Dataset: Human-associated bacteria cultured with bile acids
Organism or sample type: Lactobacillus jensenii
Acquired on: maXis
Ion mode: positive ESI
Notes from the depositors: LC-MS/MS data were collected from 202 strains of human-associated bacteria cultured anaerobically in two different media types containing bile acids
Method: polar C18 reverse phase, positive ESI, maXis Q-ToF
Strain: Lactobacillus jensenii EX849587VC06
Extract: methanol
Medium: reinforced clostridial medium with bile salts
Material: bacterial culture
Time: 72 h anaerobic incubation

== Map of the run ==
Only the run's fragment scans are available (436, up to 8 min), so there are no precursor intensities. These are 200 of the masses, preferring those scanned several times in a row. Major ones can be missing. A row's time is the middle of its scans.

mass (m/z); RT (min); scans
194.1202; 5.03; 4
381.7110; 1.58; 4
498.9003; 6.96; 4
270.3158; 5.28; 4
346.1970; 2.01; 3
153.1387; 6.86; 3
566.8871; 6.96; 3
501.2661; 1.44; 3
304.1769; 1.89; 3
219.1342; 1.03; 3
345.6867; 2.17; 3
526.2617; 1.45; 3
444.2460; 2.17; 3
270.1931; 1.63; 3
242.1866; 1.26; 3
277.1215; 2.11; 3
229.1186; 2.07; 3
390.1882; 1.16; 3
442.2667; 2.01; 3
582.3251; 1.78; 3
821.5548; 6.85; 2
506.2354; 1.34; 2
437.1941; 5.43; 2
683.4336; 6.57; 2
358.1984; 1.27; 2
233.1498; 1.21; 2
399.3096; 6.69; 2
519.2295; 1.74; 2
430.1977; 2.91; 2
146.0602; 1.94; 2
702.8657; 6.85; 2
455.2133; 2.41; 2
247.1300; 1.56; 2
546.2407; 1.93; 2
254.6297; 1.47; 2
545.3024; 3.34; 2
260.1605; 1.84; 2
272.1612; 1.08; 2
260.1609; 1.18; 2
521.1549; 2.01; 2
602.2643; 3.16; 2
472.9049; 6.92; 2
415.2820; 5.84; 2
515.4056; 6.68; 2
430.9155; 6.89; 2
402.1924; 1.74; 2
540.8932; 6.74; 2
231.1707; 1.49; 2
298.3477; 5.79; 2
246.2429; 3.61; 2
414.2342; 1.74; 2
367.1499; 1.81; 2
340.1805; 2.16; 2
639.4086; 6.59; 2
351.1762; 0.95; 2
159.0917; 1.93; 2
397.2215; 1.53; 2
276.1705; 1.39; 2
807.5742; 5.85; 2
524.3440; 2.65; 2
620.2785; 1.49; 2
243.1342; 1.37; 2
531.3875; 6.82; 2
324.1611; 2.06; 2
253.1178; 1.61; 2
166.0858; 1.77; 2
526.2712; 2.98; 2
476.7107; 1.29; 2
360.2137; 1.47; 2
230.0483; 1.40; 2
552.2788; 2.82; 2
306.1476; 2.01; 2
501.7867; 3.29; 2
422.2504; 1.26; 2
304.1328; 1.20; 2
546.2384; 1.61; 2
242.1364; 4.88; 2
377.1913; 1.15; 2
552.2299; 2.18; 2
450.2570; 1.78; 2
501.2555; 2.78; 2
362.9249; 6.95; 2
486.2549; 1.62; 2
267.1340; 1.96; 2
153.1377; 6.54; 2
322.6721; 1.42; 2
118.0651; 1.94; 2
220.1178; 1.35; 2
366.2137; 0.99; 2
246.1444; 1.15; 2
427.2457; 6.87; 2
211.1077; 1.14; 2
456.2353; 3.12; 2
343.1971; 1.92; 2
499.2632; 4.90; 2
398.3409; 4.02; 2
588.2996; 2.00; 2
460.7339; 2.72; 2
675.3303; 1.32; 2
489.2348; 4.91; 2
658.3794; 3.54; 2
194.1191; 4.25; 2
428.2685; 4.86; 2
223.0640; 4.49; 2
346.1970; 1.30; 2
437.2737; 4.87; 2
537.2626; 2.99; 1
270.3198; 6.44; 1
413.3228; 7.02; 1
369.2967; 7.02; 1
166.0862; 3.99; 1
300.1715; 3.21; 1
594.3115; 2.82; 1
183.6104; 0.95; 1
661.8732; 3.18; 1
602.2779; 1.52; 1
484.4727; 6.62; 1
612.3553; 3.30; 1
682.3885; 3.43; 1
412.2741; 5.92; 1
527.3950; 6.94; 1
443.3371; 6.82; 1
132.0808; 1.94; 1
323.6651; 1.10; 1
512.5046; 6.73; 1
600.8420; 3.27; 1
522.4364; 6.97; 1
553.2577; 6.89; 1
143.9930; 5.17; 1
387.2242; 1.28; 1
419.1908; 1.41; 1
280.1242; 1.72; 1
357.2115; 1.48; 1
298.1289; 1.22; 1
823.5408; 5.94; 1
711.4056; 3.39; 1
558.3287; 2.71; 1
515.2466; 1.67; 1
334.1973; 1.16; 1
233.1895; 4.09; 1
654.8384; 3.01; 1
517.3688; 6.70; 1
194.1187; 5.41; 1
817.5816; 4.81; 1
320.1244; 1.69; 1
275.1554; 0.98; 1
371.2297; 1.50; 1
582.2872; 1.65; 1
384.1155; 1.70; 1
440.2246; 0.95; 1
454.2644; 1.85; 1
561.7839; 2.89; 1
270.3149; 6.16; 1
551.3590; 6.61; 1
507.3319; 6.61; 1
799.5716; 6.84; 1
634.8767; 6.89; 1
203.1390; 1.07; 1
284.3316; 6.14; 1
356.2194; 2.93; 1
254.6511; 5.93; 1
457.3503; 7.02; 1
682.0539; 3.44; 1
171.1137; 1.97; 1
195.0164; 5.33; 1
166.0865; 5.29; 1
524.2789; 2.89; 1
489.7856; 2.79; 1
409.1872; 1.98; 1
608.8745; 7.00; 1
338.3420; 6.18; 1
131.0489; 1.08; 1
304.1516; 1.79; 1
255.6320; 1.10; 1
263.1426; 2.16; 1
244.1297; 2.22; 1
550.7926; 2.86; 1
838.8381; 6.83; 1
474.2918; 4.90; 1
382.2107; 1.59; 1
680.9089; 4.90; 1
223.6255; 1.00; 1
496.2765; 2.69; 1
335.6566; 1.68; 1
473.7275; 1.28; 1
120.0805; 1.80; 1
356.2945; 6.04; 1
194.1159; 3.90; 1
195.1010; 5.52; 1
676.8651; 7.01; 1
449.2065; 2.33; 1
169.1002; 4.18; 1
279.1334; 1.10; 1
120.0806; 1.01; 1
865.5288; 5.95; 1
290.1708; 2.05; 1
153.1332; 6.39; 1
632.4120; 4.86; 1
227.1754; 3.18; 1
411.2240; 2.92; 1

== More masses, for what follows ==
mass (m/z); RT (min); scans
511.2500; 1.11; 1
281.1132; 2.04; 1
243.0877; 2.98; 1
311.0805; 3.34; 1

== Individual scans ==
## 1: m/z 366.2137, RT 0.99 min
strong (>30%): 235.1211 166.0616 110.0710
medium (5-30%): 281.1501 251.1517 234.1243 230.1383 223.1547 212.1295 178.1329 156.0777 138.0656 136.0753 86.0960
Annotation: [M+H]+ of C17H27N5O4; a weak lead is CCC(C)C(N)C(=O)NC(Cc1cnc[nH]1)C(=O)N1CCCC1C(=O)O or something close to it.
Peak assignments: m/z 281.1501 C14H21N2O4+ (C3H7N3 lost); m/z 235.1211 C13H17NO3+•; m/z 234.1243 C12H16N3O2+; m/z 230.1383 C11H20NO4+; m/z 223.1547 C11H19N4O+; m/z 178.1329 C10H16N3+; m/z 166.0616 C7H8N3O2+; m/z 138.0656 C6H8N3O+; m/z 136.0753 C8H10NO+; m/z 110.0710 C5H8N3+; m/z 86.0960 C5H12N+

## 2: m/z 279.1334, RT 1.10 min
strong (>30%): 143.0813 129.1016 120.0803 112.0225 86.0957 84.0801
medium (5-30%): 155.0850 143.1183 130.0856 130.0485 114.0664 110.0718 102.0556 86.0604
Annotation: [M+H]+ of C14H18N2O4; a weak lead is tyrosyl-proline, NC(Cc1ccc(O)cc1)C(=O)N1CCCC1C(=O)O or something close to it. This scan alone may not settle the call.
Peak assignments: m/z 155.0850 C12H11+; m/z 143.1183 C7H15N2O+; m/z 143.0813 C6H11N2O2+; m/z 130.0856 C6H12NO2+; m/z 129.1016 C6H13N2O+; m/z 120.0803 C8H10N+; m/z 102.0556 C4H8NO2+; m/z 86.0957 C5H12N+; m/z 86.0604 C4H8NO+; m/z 84.0801 C5H10N+

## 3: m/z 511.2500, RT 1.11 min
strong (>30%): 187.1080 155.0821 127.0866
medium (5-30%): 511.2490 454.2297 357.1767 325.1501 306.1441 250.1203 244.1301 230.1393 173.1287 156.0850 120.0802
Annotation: [M+H]+ of C22H34N6O8; a weak lead is CC(NC(=O)C1CCCN1C(=O)CNC(=O)C1CC(O)CN1C(=O)C1CCCN1C(=O)CN)C(=O)O or something close to it.
Peak assignments: m/z 511.2490 C22H35N6O8+ (precursor); m/z 454.2297 C20H32N5O7+ (C2H3NO lost); m/z 357.1767 C15H25N4O6+; m/z 325.1501 C14H21N4O5+; m/z 306.1441 C15H20N3O4+; m/z 244.1301 C10H18N3O4+; m/z 187.1080 C8H15N2O3+; m/z 173.1287 C8H17N2O2+; m/z 155.0821 C7H11N2O2+; m/z 127.0866 C6H11N2O+; m/z 120.0802 C8H10N+

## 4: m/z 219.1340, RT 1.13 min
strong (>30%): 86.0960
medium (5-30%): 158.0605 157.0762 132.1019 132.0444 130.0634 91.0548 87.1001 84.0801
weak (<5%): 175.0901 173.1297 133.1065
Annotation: Ion C9H19N2O4+, likely [M+H]+ of C9H18N2O4; structure open. Likely class: Carboxylic acids and derivatives.
Peak assignments: m/z 132.1019 C6H14NO2+ (C3H5NO2 lost); m/z 91.0548 C7H7+; m/z 86.0960 C5H12N+; m/z 84.0801 C5H10N+

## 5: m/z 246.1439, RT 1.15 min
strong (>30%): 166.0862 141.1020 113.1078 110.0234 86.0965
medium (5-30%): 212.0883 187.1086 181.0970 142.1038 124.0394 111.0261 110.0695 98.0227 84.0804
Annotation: [M+H]+ of C10H19N3O4; a weak lead is Asn-Leu, CC(C)CC(NC(=O)C(N)CC(N)=O)C(=O)O or something close to it. Likely class: Carboxylic acids and derivatives.
Peak assignments: m/z 187.1086 C8H15N2O3+ (C2H5NO lost); m/z 181.0970 C9H13N2O2+; m/z 166.0862 C9H12NO2+; m/z 141.1020 C7H13N2O+; m/z 124.0394 C6H6NO2+; m/z 113.1078 C6H13N2+; m/z 110.0234 C5H4NO2+; m/z 98.0227 C4H4NO2+; m/z 86.0965 C5H12N+; m/z 84.0804 C5H10N+

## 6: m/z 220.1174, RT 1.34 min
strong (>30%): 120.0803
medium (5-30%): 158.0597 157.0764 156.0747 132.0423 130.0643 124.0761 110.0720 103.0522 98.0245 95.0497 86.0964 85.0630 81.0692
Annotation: Likely pantothenic acid, CC(C)(CO)C(O)C(=O)NCCC(=O)O (C9H17NO5, [M+H]+). This scan alone may not settle the call.
Candidates for C9H17NO5 [M+H]+, with the chance of each: pantothenic acid, CC(C)(CO)C(O)C(=O)NCCC(=O)O: 0.82; something else: 0.18
Peak assignments: m/z 130.0643 C9H8N+; m/z 124.0761 C7H10NO+; m/z 120.0803 C8H10N+; m/z 98.0245 C4H4NO2+; m/z 95.0497 C6H7O+; m/z 86.0964 C5H12N+; m/z 81.0692 C6H9+

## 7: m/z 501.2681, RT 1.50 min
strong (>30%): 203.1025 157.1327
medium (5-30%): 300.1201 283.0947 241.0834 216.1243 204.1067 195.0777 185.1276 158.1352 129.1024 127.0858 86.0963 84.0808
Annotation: Ion C21H37N6O8+, likely [M+H]+ of C21H36N6O8; structure open. Likely class: Polypeptides.
Candidates for C21H36N6O8 [M+H]+, with the chance of each: CC(C)CC(NC(=O)C(C)N)C(=O)NC(CC(N)=O)C(=O)N1CCCC1C(=O)NC(CO)C(=O)O (in silico): 0.10; something else: 0.90
Peak assignments: m/z 241.0834 C11H9N6O+; m/z 203.1025 C8H15N2O4+; m/z 185.1276 C9H17N2O2+; m/z 157.1327 C8H17N2O+; m/z 129.1024 C6H13N2O+; m/z 127.0858 C6H11N2O+; m/z 86.0963 C5H12N+; m/z 84.0808 C5H10N+

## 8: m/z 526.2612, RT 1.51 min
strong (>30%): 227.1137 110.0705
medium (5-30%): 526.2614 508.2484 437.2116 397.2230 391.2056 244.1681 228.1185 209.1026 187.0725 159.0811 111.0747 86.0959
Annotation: Ion C22H36N7O8+, likely [M+H]+ of C22H35N7O8; structure open. Likely class: Polypeptides.
Candidates for C22H35N7O8 [M+H]+, with the chance of each: CCC(C)C(NC(=O)CNC(=O)C(N)CCC(=O)O)C(=O)NC(Cc1cnc[nH]1)C(=O)NC(C)C(=O)O (in silico): 0.14; CC(C)CC(NC(=O)CNC(=O)C(N)CCC(=O)O)C(=O)NC(Cc1cnc[nH]1)C(=O)NC(C)C(=O)O: 0.08; something else: 0.78
Peak assignments: m/z 526.2614 C22H36N7O8+ (precursor); m/z 508.2484 C22H34N7O7+ (H2O lost); m/z 437.2116 C19H29N6O6+ (C3H7NO2 lost); m/z 187.0725 C8H7N6+; m/z 159.0811 C11H11O+; m/z 110.0705 C5H8N3+; m/z 86.0959 C5H12N+

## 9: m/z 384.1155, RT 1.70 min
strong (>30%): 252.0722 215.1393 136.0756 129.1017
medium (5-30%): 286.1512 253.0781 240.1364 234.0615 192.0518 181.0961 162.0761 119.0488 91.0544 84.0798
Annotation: Likely S-N6-succinyladenosine, O=C(O)CC(Nc1ncnc2c1ncn2C1OC(CO)C(O)C1O)C(=O)O (C14H17N5O8, [M+H]+).
Candidates for C14H17N5O8 [M+H]+, with the chance of each: S-N6-succinyladenosine, O=C(O)CC(Nc1ncnc2c1ncn2C1OC(CO)C(O)C1O)C(=O)O: 0.78; something else: 0.22
Peak assignments: m/z 252.0722 C9H10N5O4+; m/z 192.0518 C7H6N5O2+; m/z 162.0761 C6H12NO4+; m/z 136.0756 C8H10NO+; m/z 129.1017 C6H13N2O+; m/z 119.0488 C8H7O+; m/z 91.0544 C7H7+; m/z 84.0798 C5H10N+

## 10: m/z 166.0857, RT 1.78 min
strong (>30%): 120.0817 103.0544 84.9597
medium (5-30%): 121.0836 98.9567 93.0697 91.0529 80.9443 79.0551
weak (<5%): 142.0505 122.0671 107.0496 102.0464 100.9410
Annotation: Likely Phenylalanine, NC(Cc1ccccc1)C(=O)O (C9H11NO2, [M+H]+). Likely class: Carboxylic acids and derivatives.
Candidates for C9H11NO2 [M+H]+, with the chance of each: Phenylalanine, NC(Cc1ccccc1)C(=O)O: 0.87; something else: 0.13
Peak assignments: m/z 120.0817 C8H10N+ phenylalanine immonium; m/z 103.0544 C8H7+ (CH5NO2 lost); m/z 93.0697 C7H9+ (C2H3NO2 lost); m/z 79.0551 C6H7+ (C3H5NO2 lost)

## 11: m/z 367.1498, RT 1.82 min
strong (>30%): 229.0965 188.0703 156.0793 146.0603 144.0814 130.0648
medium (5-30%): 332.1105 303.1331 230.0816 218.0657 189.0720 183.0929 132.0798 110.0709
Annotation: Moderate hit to 1-beta-D-Glucopyranosyl-L-tryptophan, NC(Cc1cn(C2OC(CO)C(O)C(O)C2O)c2ccccc12)C(=O)O; C17H22N2O7 as [M+H]+. The formula is firmer than the structure. Compound class: Nucleosides, nucleotides, and analogues / Nucleoside and nucleotide analogues.
Peak assignments: m/z 303.1331 C16H19N2O4+ (CH2O2 + H2O lost); m/z 230.0816 C13H12NO3+; m/z 229.0965 C13H13N2O2+; m/z 218.0657 C8H12NO6+; m/z 188.0703 C11H10NO2+; m/z 146.0603 C9H8NO+; m/z 144.0814 C10H10N+; m/z 132.0798 C9H10N+; m/z 130.0648 C9H8N+

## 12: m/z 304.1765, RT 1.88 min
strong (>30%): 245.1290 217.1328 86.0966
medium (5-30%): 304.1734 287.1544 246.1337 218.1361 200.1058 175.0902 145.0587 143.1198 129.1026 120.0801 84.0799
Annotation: [M+H]+ of C15H21N5O2; probably N=C(N)NCCCC1NC(=O)C(Cc2ccccc2)NC1=O or a near isomer. Likely class: Carboxylic acids and derivatives.
Peak assignments: m/z 304.1734 C15H22N5O2+ (precursor); m/z 245.1290 C14H17N2O2+ (CH5N3 lost); m/z 217.1328 C13H17N2O+ (C2H5N3O lost); m/z 129.1026 C6H13N2O+; m/z 120.0801 C8H10N+; m/z 86.0966 C5H12N+; m/z 84.0799 C5H10N+

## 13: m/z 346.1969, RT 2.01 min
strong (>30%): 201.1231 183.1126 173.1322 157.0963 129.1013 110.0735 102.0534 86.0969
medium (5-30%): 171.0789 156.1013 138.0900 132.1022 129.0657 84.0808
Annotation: Ion C15H28N3O6+, likely [M+H]+ of C15H27N3O6; structure open.
Peak assignments: m/z 201.1231 C9H17N2O3+; m/z 183.1126 C9H15N2O2+; m/z 173.1322 C13H17+; m/z 171.0789 C10H9N3+•; m/z 157.0963 C7H13N2O2+; m/z 156.1013 C8H14NO2+; m/z 132.1022 C6H14NO2+; m/z 129.1013 C6H13N2O+; m/z 129.0657 C5H9N2O2+; m/z 86.0969 C5H12N+; m/z 84.0808 C5H10N+

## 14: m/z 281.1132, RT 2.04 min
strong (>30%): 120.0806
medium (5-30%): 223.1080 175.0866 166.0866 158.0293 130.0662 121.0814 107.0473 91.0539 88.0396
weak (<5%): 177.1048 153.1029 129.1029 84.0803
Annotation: [M+H]+ of C13H16N2O5; a weak lead is Asp-Phe, NC(CC(=O)O)C(=O)NC(Cc1ccccc1)C(=O)O or something close to it. Likely class: Carboxylic acids and derivatives.
Peak assignments: m/z 223.1080 C11H15N2O3+ (C2H2O2 lost); m/z 175.0866 C10H11N2O+; m/z 166.0866 C9H12NO2+; m/z 153.1029 C8H13N2O+; m/z 129.1029 C6H13N2O+; m/z 120.0806 C8H10N+; m/z 91.0539 C7H7+; m/z 88.0396 C3H6NO2+; m/z 84.0803 C5H10N+

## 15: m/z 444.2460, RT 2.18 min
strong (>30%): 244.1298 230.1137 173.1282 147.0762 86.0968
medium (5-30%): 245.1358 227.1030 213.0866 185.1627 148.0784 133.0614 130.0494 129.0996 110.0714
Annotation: Ion C19H34N5O7+, likely [M+H]+ of C19H33N5O7; structure open.
Peak assignments: m/z 244.1298 C10H18N3O4+; m/z 230.1137 C9H16N3O4+; m/z 227.1030 C10H15N2O4+; m/z 213.0866 C9H13N2O4+; m/z 173.1282 C8H17N2O2+; m/z 147.0762 C5H11N2O3+; m/z 133.0614 C4H9N2O3+; m/z 130.0494 C5H8NO3+; m/z 110.0714 C5H8N3+; m/z 86.0968 C5H12N+

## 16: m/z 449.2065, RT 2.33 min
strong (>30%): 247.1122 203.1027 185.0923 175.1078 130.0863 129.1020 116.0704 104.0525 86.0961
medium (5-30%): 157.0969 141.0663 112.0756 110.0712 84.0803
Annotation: [M+H]+ of C18H32N4O7S; a weak lead is CSCCC(NC(=O)C(NC(=O)C(N)C(C)O)C(C)O)C(=O)N1CCCC1C(=O)O or something close to it.
Peak assignments: m/z 247.1122 C10H19N2O3S+; m/z 203.1027 C8H15N2O4+; m/z 185.0923 C8H13N2O3+; m/z 175.1078 C7H15N2O3+; m/z 157.0969 C7H13N2O2+; m/z 141.0663 C6H9N2O2+; m/z 130.0863 C6H12NO2+; m/z 129.1020 C6H13N2O+; m/z 116.0704 C5H10NO2+; m/z 112.0756 C6H10NO+; m/z 110.0712 C5H8N3+; m/z 104.0525 C4H10NS+; m/z 86.0961 C5H12N+; m/z 84.0803 C5H10N+

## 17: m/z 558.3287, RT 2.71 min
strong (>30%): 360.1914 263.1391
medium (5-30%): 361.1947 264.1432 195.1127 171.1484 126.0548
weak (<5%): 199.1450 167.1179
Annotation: [M+H]+ of C29H43N5O6; probably CC(C)C(N)C(=O)NC(C(=O)N1CCCC1C(=O)N1CCCC1C(=O)NC(Cc1ccccc1)C(=O)O)C(C)C or a near isomer. Likely class: Polypeptides.
Peak assignments: m/z 360.1914 C19H26N3O4+; m/z 263.1391 C14H19N2O3+; m/z 195.1127 C10H15N2O2+; m/z 171.1484 C9H19N2O+; m/z 126.0548 C6H8NO2+

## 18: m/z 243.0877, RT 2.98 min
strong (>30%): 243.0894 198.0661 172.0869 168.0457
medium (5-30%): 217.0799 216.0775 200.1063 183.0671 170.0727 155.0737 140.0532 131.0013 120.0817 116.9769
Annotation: Tentatively lumichrome, Cc1cc2nc3[nH]c(=O)[nH]c(=O)c3nc2cc1C (C12H10N4O2, [M+H]+). Likely class: Pteridines and derivatives.
Candidates for C12H10N4O2 [M+H]+, with the chance of each: lumichrome, Cc1cc2nc3[nH]c(=O)[nH]c(=O)c3nc2cc1C: 0.56; 9,10-dimethylbenzo[g]pteridine-2,4-dione, Cc1cccc2nc3c(=O)[nH]c(=O)nc-3n(C)c12: 0.12; something else: 0.32
Peak assignments: m/z 243.0894 C12H11N4O2+ (precursor); m/z 216.0775 C11H10N3O2+ (HCN lost); m/z 198.0661 C11H8N3O+ (CH3NO lost); m/z 183.0671 C10H7N4+ (C2H4O2 lost); m/z 172.0869 C10H10N3+ (C2HNO2 lost); m/z 155.0737 C11H9N+•

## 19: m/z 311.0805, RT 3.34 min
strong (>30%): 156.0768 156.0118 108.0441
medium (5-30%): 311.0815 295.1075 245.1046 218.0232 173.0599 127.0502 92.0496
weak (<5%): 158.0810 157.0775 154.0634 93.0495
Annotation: Level 3: C12H14N4O4S | [M+H]+ | Sulfadimethoxine or isomer | COc1cc(NS(=O)(=O)c2ccc(N)cc2)nc(OC)n1 Alternative with the same formula: Sulfadoxine (COc1ncnc(NS(=O)(=O)c2ccc(N)cc2)c1OC). Belongs to Benzenoids > Benzene and substituted derivatives.
Peak assignments: m/z 311.0815 C12H15N4O4S+ (precursor); m/z 245.1046 C12H13N4O2+ (H2O2S lost); m/z 218.0232 C6H8N3O4S+ (C6H7N lost); m/z 156.0768 C6H10N3O2+; m/z 156.0118 C6H6NO2S+; m/z 127.0502 C5H7N2O2+; m/z 108.0441 C6H6NO+; m/z 92.0496 C6H6N+

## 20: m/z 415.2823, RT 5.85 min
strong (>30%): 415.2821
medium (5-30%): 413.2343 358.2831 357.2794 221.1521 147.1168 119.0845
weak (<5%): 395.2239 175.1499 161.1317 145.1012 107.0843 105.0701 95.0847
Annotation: Level 3: C24H40O4 | [M+Na]+ | ChenoDeoxyCholic acid or isomer | CC(CCC(=O)O)C1CCC2C3C(O)CC4CC(O)CCC4(C)C3CCC12C Alternative with the same formula: Deoxycholic acid (CC(CCC(=O)O)C1CCC2C3CCC4CC(O)CCC4(C)C3CC(O)C12C). Class: Lipids and lipid-like molecules > Steroids and steroid derivatives.
Peak assignments: m/z 415.2821 C24H40NaO4+ (precursor); m/z 357.2794 C24H37O2+; m/z 221.1521 C12H22NaO2+; m/z 161.1317 C12H17+; m/z 147.1168 C11H15+; m/z 145.1012 C11H13+; m/z 105.0701 C8H9+

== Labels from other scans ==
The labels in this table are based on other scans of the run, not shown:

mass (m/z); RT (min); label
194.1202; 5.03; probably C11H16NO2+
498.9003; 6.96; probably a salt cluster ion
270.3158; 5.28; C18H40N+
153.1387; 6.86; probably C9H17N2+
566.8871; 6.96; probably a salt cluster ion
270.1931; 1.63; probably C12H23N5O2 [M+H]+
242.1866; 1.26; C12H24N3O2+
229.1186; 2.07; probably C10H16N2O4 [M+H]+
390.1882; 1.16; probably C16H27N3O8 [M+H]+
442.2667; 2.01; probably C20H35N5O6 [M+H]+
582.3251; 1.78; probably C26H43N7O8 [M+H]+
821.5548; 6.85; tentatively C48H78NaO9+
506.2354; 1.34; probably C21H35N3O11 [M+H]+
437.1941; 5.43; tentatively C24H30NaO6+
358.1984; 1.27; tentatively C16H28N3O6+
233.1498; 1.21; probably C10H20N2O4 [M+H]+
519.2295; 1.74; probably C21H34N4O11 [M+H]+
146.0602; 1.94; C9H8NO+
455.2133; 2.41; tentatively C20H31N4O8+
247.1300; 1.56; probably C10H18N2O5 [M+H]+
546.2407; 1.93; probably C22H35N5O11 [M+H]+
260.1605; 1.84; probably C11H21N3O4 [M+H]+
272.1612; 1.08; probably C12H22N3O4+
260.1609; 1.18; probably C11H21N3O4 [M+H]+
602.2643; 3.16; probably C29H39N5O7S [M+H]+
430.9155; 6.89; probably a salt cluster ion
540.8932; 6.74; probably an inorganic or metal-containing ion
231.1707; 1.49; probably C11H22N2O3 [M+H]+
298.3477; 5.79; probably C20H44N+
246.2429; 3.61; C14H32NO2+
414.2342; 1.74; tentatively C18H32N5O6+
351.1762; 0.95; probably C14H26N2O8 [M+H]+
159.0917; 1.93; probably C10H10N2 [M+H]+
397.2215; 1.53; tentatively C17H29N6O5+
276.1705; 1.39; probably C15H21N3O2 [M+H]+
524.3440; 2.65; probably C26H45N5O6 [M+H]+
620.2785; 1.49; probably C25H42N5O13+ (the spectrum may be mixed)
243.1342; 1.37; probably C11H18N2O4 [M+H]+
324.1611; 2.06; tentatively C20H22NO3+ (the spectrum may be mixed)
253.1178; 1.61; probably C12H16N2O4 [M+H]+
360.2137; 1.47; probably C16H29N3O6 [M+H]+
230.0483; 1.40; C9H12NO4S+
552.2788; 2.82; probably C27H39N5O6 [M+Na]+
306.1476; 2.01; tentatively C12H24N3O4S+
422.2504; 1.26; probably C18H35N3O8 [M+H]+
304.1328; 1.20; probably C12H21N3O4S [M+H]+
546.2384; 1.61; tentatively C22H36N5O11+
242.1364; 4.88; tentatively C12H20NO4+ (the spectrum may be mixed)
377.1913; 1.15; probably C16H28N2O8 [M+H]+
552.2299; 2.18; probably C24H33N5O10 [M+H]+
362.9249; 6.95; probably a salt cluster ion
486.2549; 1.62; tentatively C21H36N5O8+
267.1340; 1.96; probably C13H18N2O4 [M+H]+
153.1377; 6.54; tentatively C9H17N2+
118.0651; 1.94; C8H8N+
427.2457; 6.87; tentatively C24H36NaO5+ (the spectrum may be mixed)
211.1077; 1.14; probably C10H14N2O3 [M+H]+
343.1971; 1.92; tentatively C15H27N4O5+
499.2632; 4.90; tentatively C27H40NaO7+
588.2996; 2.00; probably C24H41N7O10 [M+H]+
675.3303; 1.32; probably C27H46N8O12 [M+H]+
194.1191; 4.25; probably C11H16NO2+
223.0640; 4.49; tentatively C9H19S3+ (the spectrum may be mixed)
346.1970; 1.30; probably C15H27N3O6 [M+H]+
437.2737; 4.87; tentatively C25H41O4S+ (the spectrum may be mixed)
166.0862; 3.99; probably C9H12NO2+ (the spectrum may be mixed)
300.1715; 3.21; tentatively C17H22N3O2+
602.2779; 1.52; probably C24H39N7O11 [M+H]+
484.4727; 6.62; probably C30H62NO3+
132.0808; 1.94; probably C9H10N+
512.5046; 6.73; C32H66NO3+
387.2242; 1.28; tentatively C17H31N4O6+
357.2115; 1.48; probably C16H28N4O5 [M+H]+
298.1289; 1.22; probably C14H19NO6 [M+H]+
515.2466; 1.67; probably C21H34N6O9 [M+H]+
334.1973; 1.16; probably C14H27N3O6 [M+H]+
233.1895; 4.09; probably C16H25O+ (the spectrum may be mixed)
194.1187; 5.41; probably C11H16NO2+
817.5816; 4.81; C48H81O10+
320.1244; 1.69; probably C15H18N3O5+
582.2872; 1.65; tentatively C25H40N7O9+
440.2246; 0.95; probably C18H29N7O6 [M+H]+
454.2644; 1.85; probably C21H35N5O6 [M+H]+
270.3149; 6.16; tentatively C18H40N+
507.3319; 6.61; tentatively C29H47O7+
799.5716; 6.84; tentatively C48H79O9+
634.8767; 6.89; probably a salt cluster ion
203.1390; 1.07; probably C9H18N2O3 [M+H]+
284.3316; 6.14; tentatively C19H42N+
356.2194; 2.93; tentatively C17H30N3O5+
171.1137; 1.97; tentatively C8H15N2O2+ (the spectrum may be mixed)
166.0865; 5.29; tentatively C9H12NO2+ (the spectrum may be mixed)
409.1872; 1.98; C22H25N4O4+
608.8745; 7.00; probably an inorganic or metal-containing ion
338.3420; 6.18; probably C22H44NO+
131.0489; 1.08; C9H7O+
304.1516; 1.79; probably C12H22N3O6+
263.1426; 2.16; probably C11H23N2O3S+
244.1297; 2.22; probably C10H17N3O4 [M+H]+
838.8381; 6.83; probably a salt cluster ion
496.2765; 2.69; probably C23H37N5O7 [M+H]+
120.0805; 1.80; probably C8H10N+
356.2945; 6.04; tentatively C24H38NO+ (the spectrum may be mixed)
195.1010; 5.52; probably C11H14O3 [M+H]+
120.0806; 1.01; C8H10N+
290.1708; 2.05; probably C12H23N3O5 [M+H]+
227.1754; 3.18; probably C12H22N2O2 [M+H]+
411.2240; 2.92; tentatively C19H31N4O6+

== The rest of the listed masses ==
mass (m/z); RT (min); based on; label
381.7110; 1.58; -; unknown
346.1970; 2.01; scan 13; probably C15H27N3O6 [M+H]+
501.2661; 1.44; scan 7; probably C21H36N6O8 [M+H]+
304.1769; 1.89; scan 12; likely N=C(N)NCCCC1NC(=O)C(Cc2ccccc2)NC1=O or an isomer, C15H21N5O2 [M+H]+
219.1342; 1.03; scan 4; probably C9H18N2O4 [M+H]+
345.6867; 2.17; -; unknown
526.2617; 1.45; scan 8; probably C22H35N7O8 [M+H]+
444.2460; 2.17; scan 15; probably C19H33N5O7 [M+H]+
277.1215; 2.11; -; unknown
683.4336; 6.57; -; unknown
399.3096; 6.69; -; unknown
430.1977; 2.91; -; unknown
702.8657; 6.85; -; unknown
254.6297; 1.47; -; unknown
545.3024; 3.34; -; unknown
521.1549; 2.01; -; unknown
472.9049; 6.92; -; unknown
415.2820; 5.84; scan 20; tentatively ChenoDeoxyCholic acid or an isomer, C24H40O4 [M+Na]+
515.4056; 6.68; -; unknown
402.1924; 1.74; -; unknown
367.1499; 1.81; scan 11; tentatively 1-beta-D-Glucopyranosyl-L-tryptophan or an isomer, C17H22N2O7 [M+H]+
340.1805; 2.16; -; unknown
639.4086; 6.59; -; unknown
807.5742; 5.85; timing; probably [2M+Na]+ of the molecule that gives 415.2820 (tentatively ChenoDeoxyCholic acid or an isomer)
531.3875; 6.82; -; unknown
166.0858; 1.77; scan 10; likely Phenylalanine, C9H11NO2 [M+H]+
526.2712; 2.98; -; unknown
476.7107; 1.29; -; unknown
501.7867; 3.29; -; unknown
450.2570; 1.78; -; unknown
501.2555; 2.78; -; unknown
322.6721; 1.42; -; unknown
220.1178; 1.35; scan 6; likely pantothenic acid, C9H17NO5 [M+H]+
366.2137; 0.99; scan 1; tentatively CCC(C)C(N)C(=O)NC(Cc1cnc[nH]1)C(=O)N1CCCC1C(=O)O or an isomer, C17H27N5O4 [M+H]+
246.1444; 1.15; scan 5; tentatively Asn-Leu or an isomer, C10H19N3O4 [M+H]+
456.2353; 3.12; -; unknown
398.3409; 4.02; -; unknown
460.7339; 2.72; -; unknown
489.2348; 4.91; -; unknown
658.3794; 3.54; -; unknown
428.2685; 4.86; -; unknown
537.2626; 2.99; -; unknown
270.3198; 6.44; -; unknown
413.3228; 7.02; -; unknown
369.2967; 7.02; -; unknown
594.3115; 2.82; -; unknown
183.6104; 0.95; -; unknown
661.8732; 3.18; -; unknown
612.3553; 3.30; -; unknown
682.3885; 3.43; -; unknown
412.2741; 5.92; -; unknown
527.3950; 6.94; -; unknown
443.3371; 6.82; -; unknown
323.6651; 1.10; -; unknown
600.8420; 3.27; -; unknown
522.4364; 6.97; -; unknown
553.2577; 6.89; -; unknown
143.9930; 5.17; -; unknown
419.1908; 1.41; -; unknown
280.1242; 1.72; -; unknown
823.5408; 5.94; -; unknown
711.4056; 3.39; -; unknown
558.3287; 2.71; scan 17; likely CC(C)C(N)C(=O)NC(C(=O)N1CCCC1C(=O)N1CCCC1C(=O)NC(Cc1ccccc1)C(=O)O)C(C)C or an isomer, C29H43N5O6 [M+H]+
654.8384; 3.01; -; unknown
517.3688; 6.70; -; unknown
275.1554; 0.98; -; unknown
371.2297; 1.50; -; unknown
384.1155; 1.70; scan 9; likely S-N6-succinyladenosine, C14H17N5O8 [M+H]+
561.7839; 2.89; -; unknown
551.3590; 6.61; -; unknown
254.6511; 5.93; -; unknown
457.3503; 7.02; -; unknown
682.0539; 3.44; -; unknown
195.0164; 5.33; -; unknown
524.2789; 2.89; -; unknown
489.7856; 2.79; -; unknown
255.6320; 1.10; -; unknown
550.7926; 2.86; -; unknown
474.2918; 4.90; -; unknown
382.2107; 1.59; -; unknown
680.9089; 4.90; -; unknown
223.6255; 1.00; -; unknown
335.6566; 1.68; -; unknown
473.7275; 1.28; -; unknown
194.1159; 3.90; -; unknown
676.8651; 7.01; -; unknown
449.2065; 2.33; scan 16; tentatively CSCCC(NC(=O)C(NC(=O)C(N)C(C)O)C(C)O)C(=O)N1CCCC1C(=O)O or an isomer, C18H32N4O7S [M+H]+
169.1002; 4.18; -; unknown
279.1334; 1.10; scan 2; tentatively tyrosyl-proline or an isomer, C14H18N2O4 [M+H]+
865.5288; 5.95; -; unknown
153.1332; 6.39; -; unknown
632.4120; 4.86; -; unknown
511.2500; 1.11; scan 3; tentatively CC(NC(=O)C1CCCN1C(=O)CNC(=O)C1CC(O)CN1C(=O)C1CCCN1C(=O)CN)C(=O)O or an isomer, C22H34N6O8 [M+H]+
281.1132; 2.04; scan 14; tentatively Asp-Phe or an isomer, C13H16N2O5 [M+H]+
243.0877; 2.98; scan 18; tentatively lumichrome, C12H10N4O2 [M+H]+
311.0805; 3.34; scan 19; tentatively Sulfadimethoxine or an isomer, C12H14N4O4S [M+H]+, often an added standard

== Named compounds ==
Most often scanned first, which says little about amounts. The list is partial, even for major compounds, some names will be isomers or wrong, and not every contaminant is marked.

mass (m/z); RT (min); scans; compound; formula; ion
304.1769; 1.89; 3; likely N=C(N)NCCCC1NC(=O)C(Cc2ccccc2)NC1=O or an isomer; C15H21N5O2; [M+H]+
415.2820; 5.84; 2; tentatively ChenoDeoxyCholic acid or an isomer; C24H40O4; [M+Na]+
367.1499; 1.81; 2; tentatively 1-beta-D-Glucopyranosyl-L-tryptophan or an isomer; C17H22N2O7; [M+H]+
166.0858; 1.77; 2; likely Phenylalanine; C9H11NO2; [M+H]+
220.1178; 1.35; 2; likely pantothenic acid; C9H17NO5; [M+H]+
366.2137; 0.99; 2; tentatively CCC(C)C(N)C(=O)NC(Cc1cnc[nH]1)C(=O)N1CCCC1C(=O)O or an isomer; C17H27N5O4; [M+H]+
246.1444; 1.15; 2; tentatively Asn-Leu or an isomer; C10H19N3O4; [M+H]+
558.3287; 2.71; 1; likely CC(C)C(N)C(=O)NC(C(=O)N1CCCC1C(=O)N1CCCC1C(=O)NC(Cc1ccccc1)C(=O)O)C(C)C or an isomer; C29H43N5O6; [M+H]+
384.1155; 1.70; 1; likely S-N6-succinyladenosine; C14H17N5O8; [M+H]+
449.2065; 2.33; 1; tentatively CSCCC(NC(=O)C(NC(=O)C(N)C(C)O)C(C)O)C(=O)N1CCCC1C(=O)O or an isomer; C18H32N4O7S; [M+H]+
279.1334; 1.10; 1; tentatively tyrosyl-proline or an isomer; C14H18N2O4; [M+H]+
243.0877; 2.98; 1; tentatively lumichrome; C12H10N4O2; [M+H]+
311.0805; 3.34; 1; tentatively Sulfadimethoxine or an isomer, often an added standard; C12H14N4O4S; [M+H]+
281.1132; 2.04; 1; tentatively Asp-Phe or an isomer; C13H16N2O5; [M+H]+
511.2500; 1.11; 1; tentatively CC(NC(=O)C1CCCN1C(=O)CNC(=O)C1CC(O)CN1C(=O)C1CCCN1C(=O)CN)C(=O)O or an isomer; C22H34N6O8; [M+H]+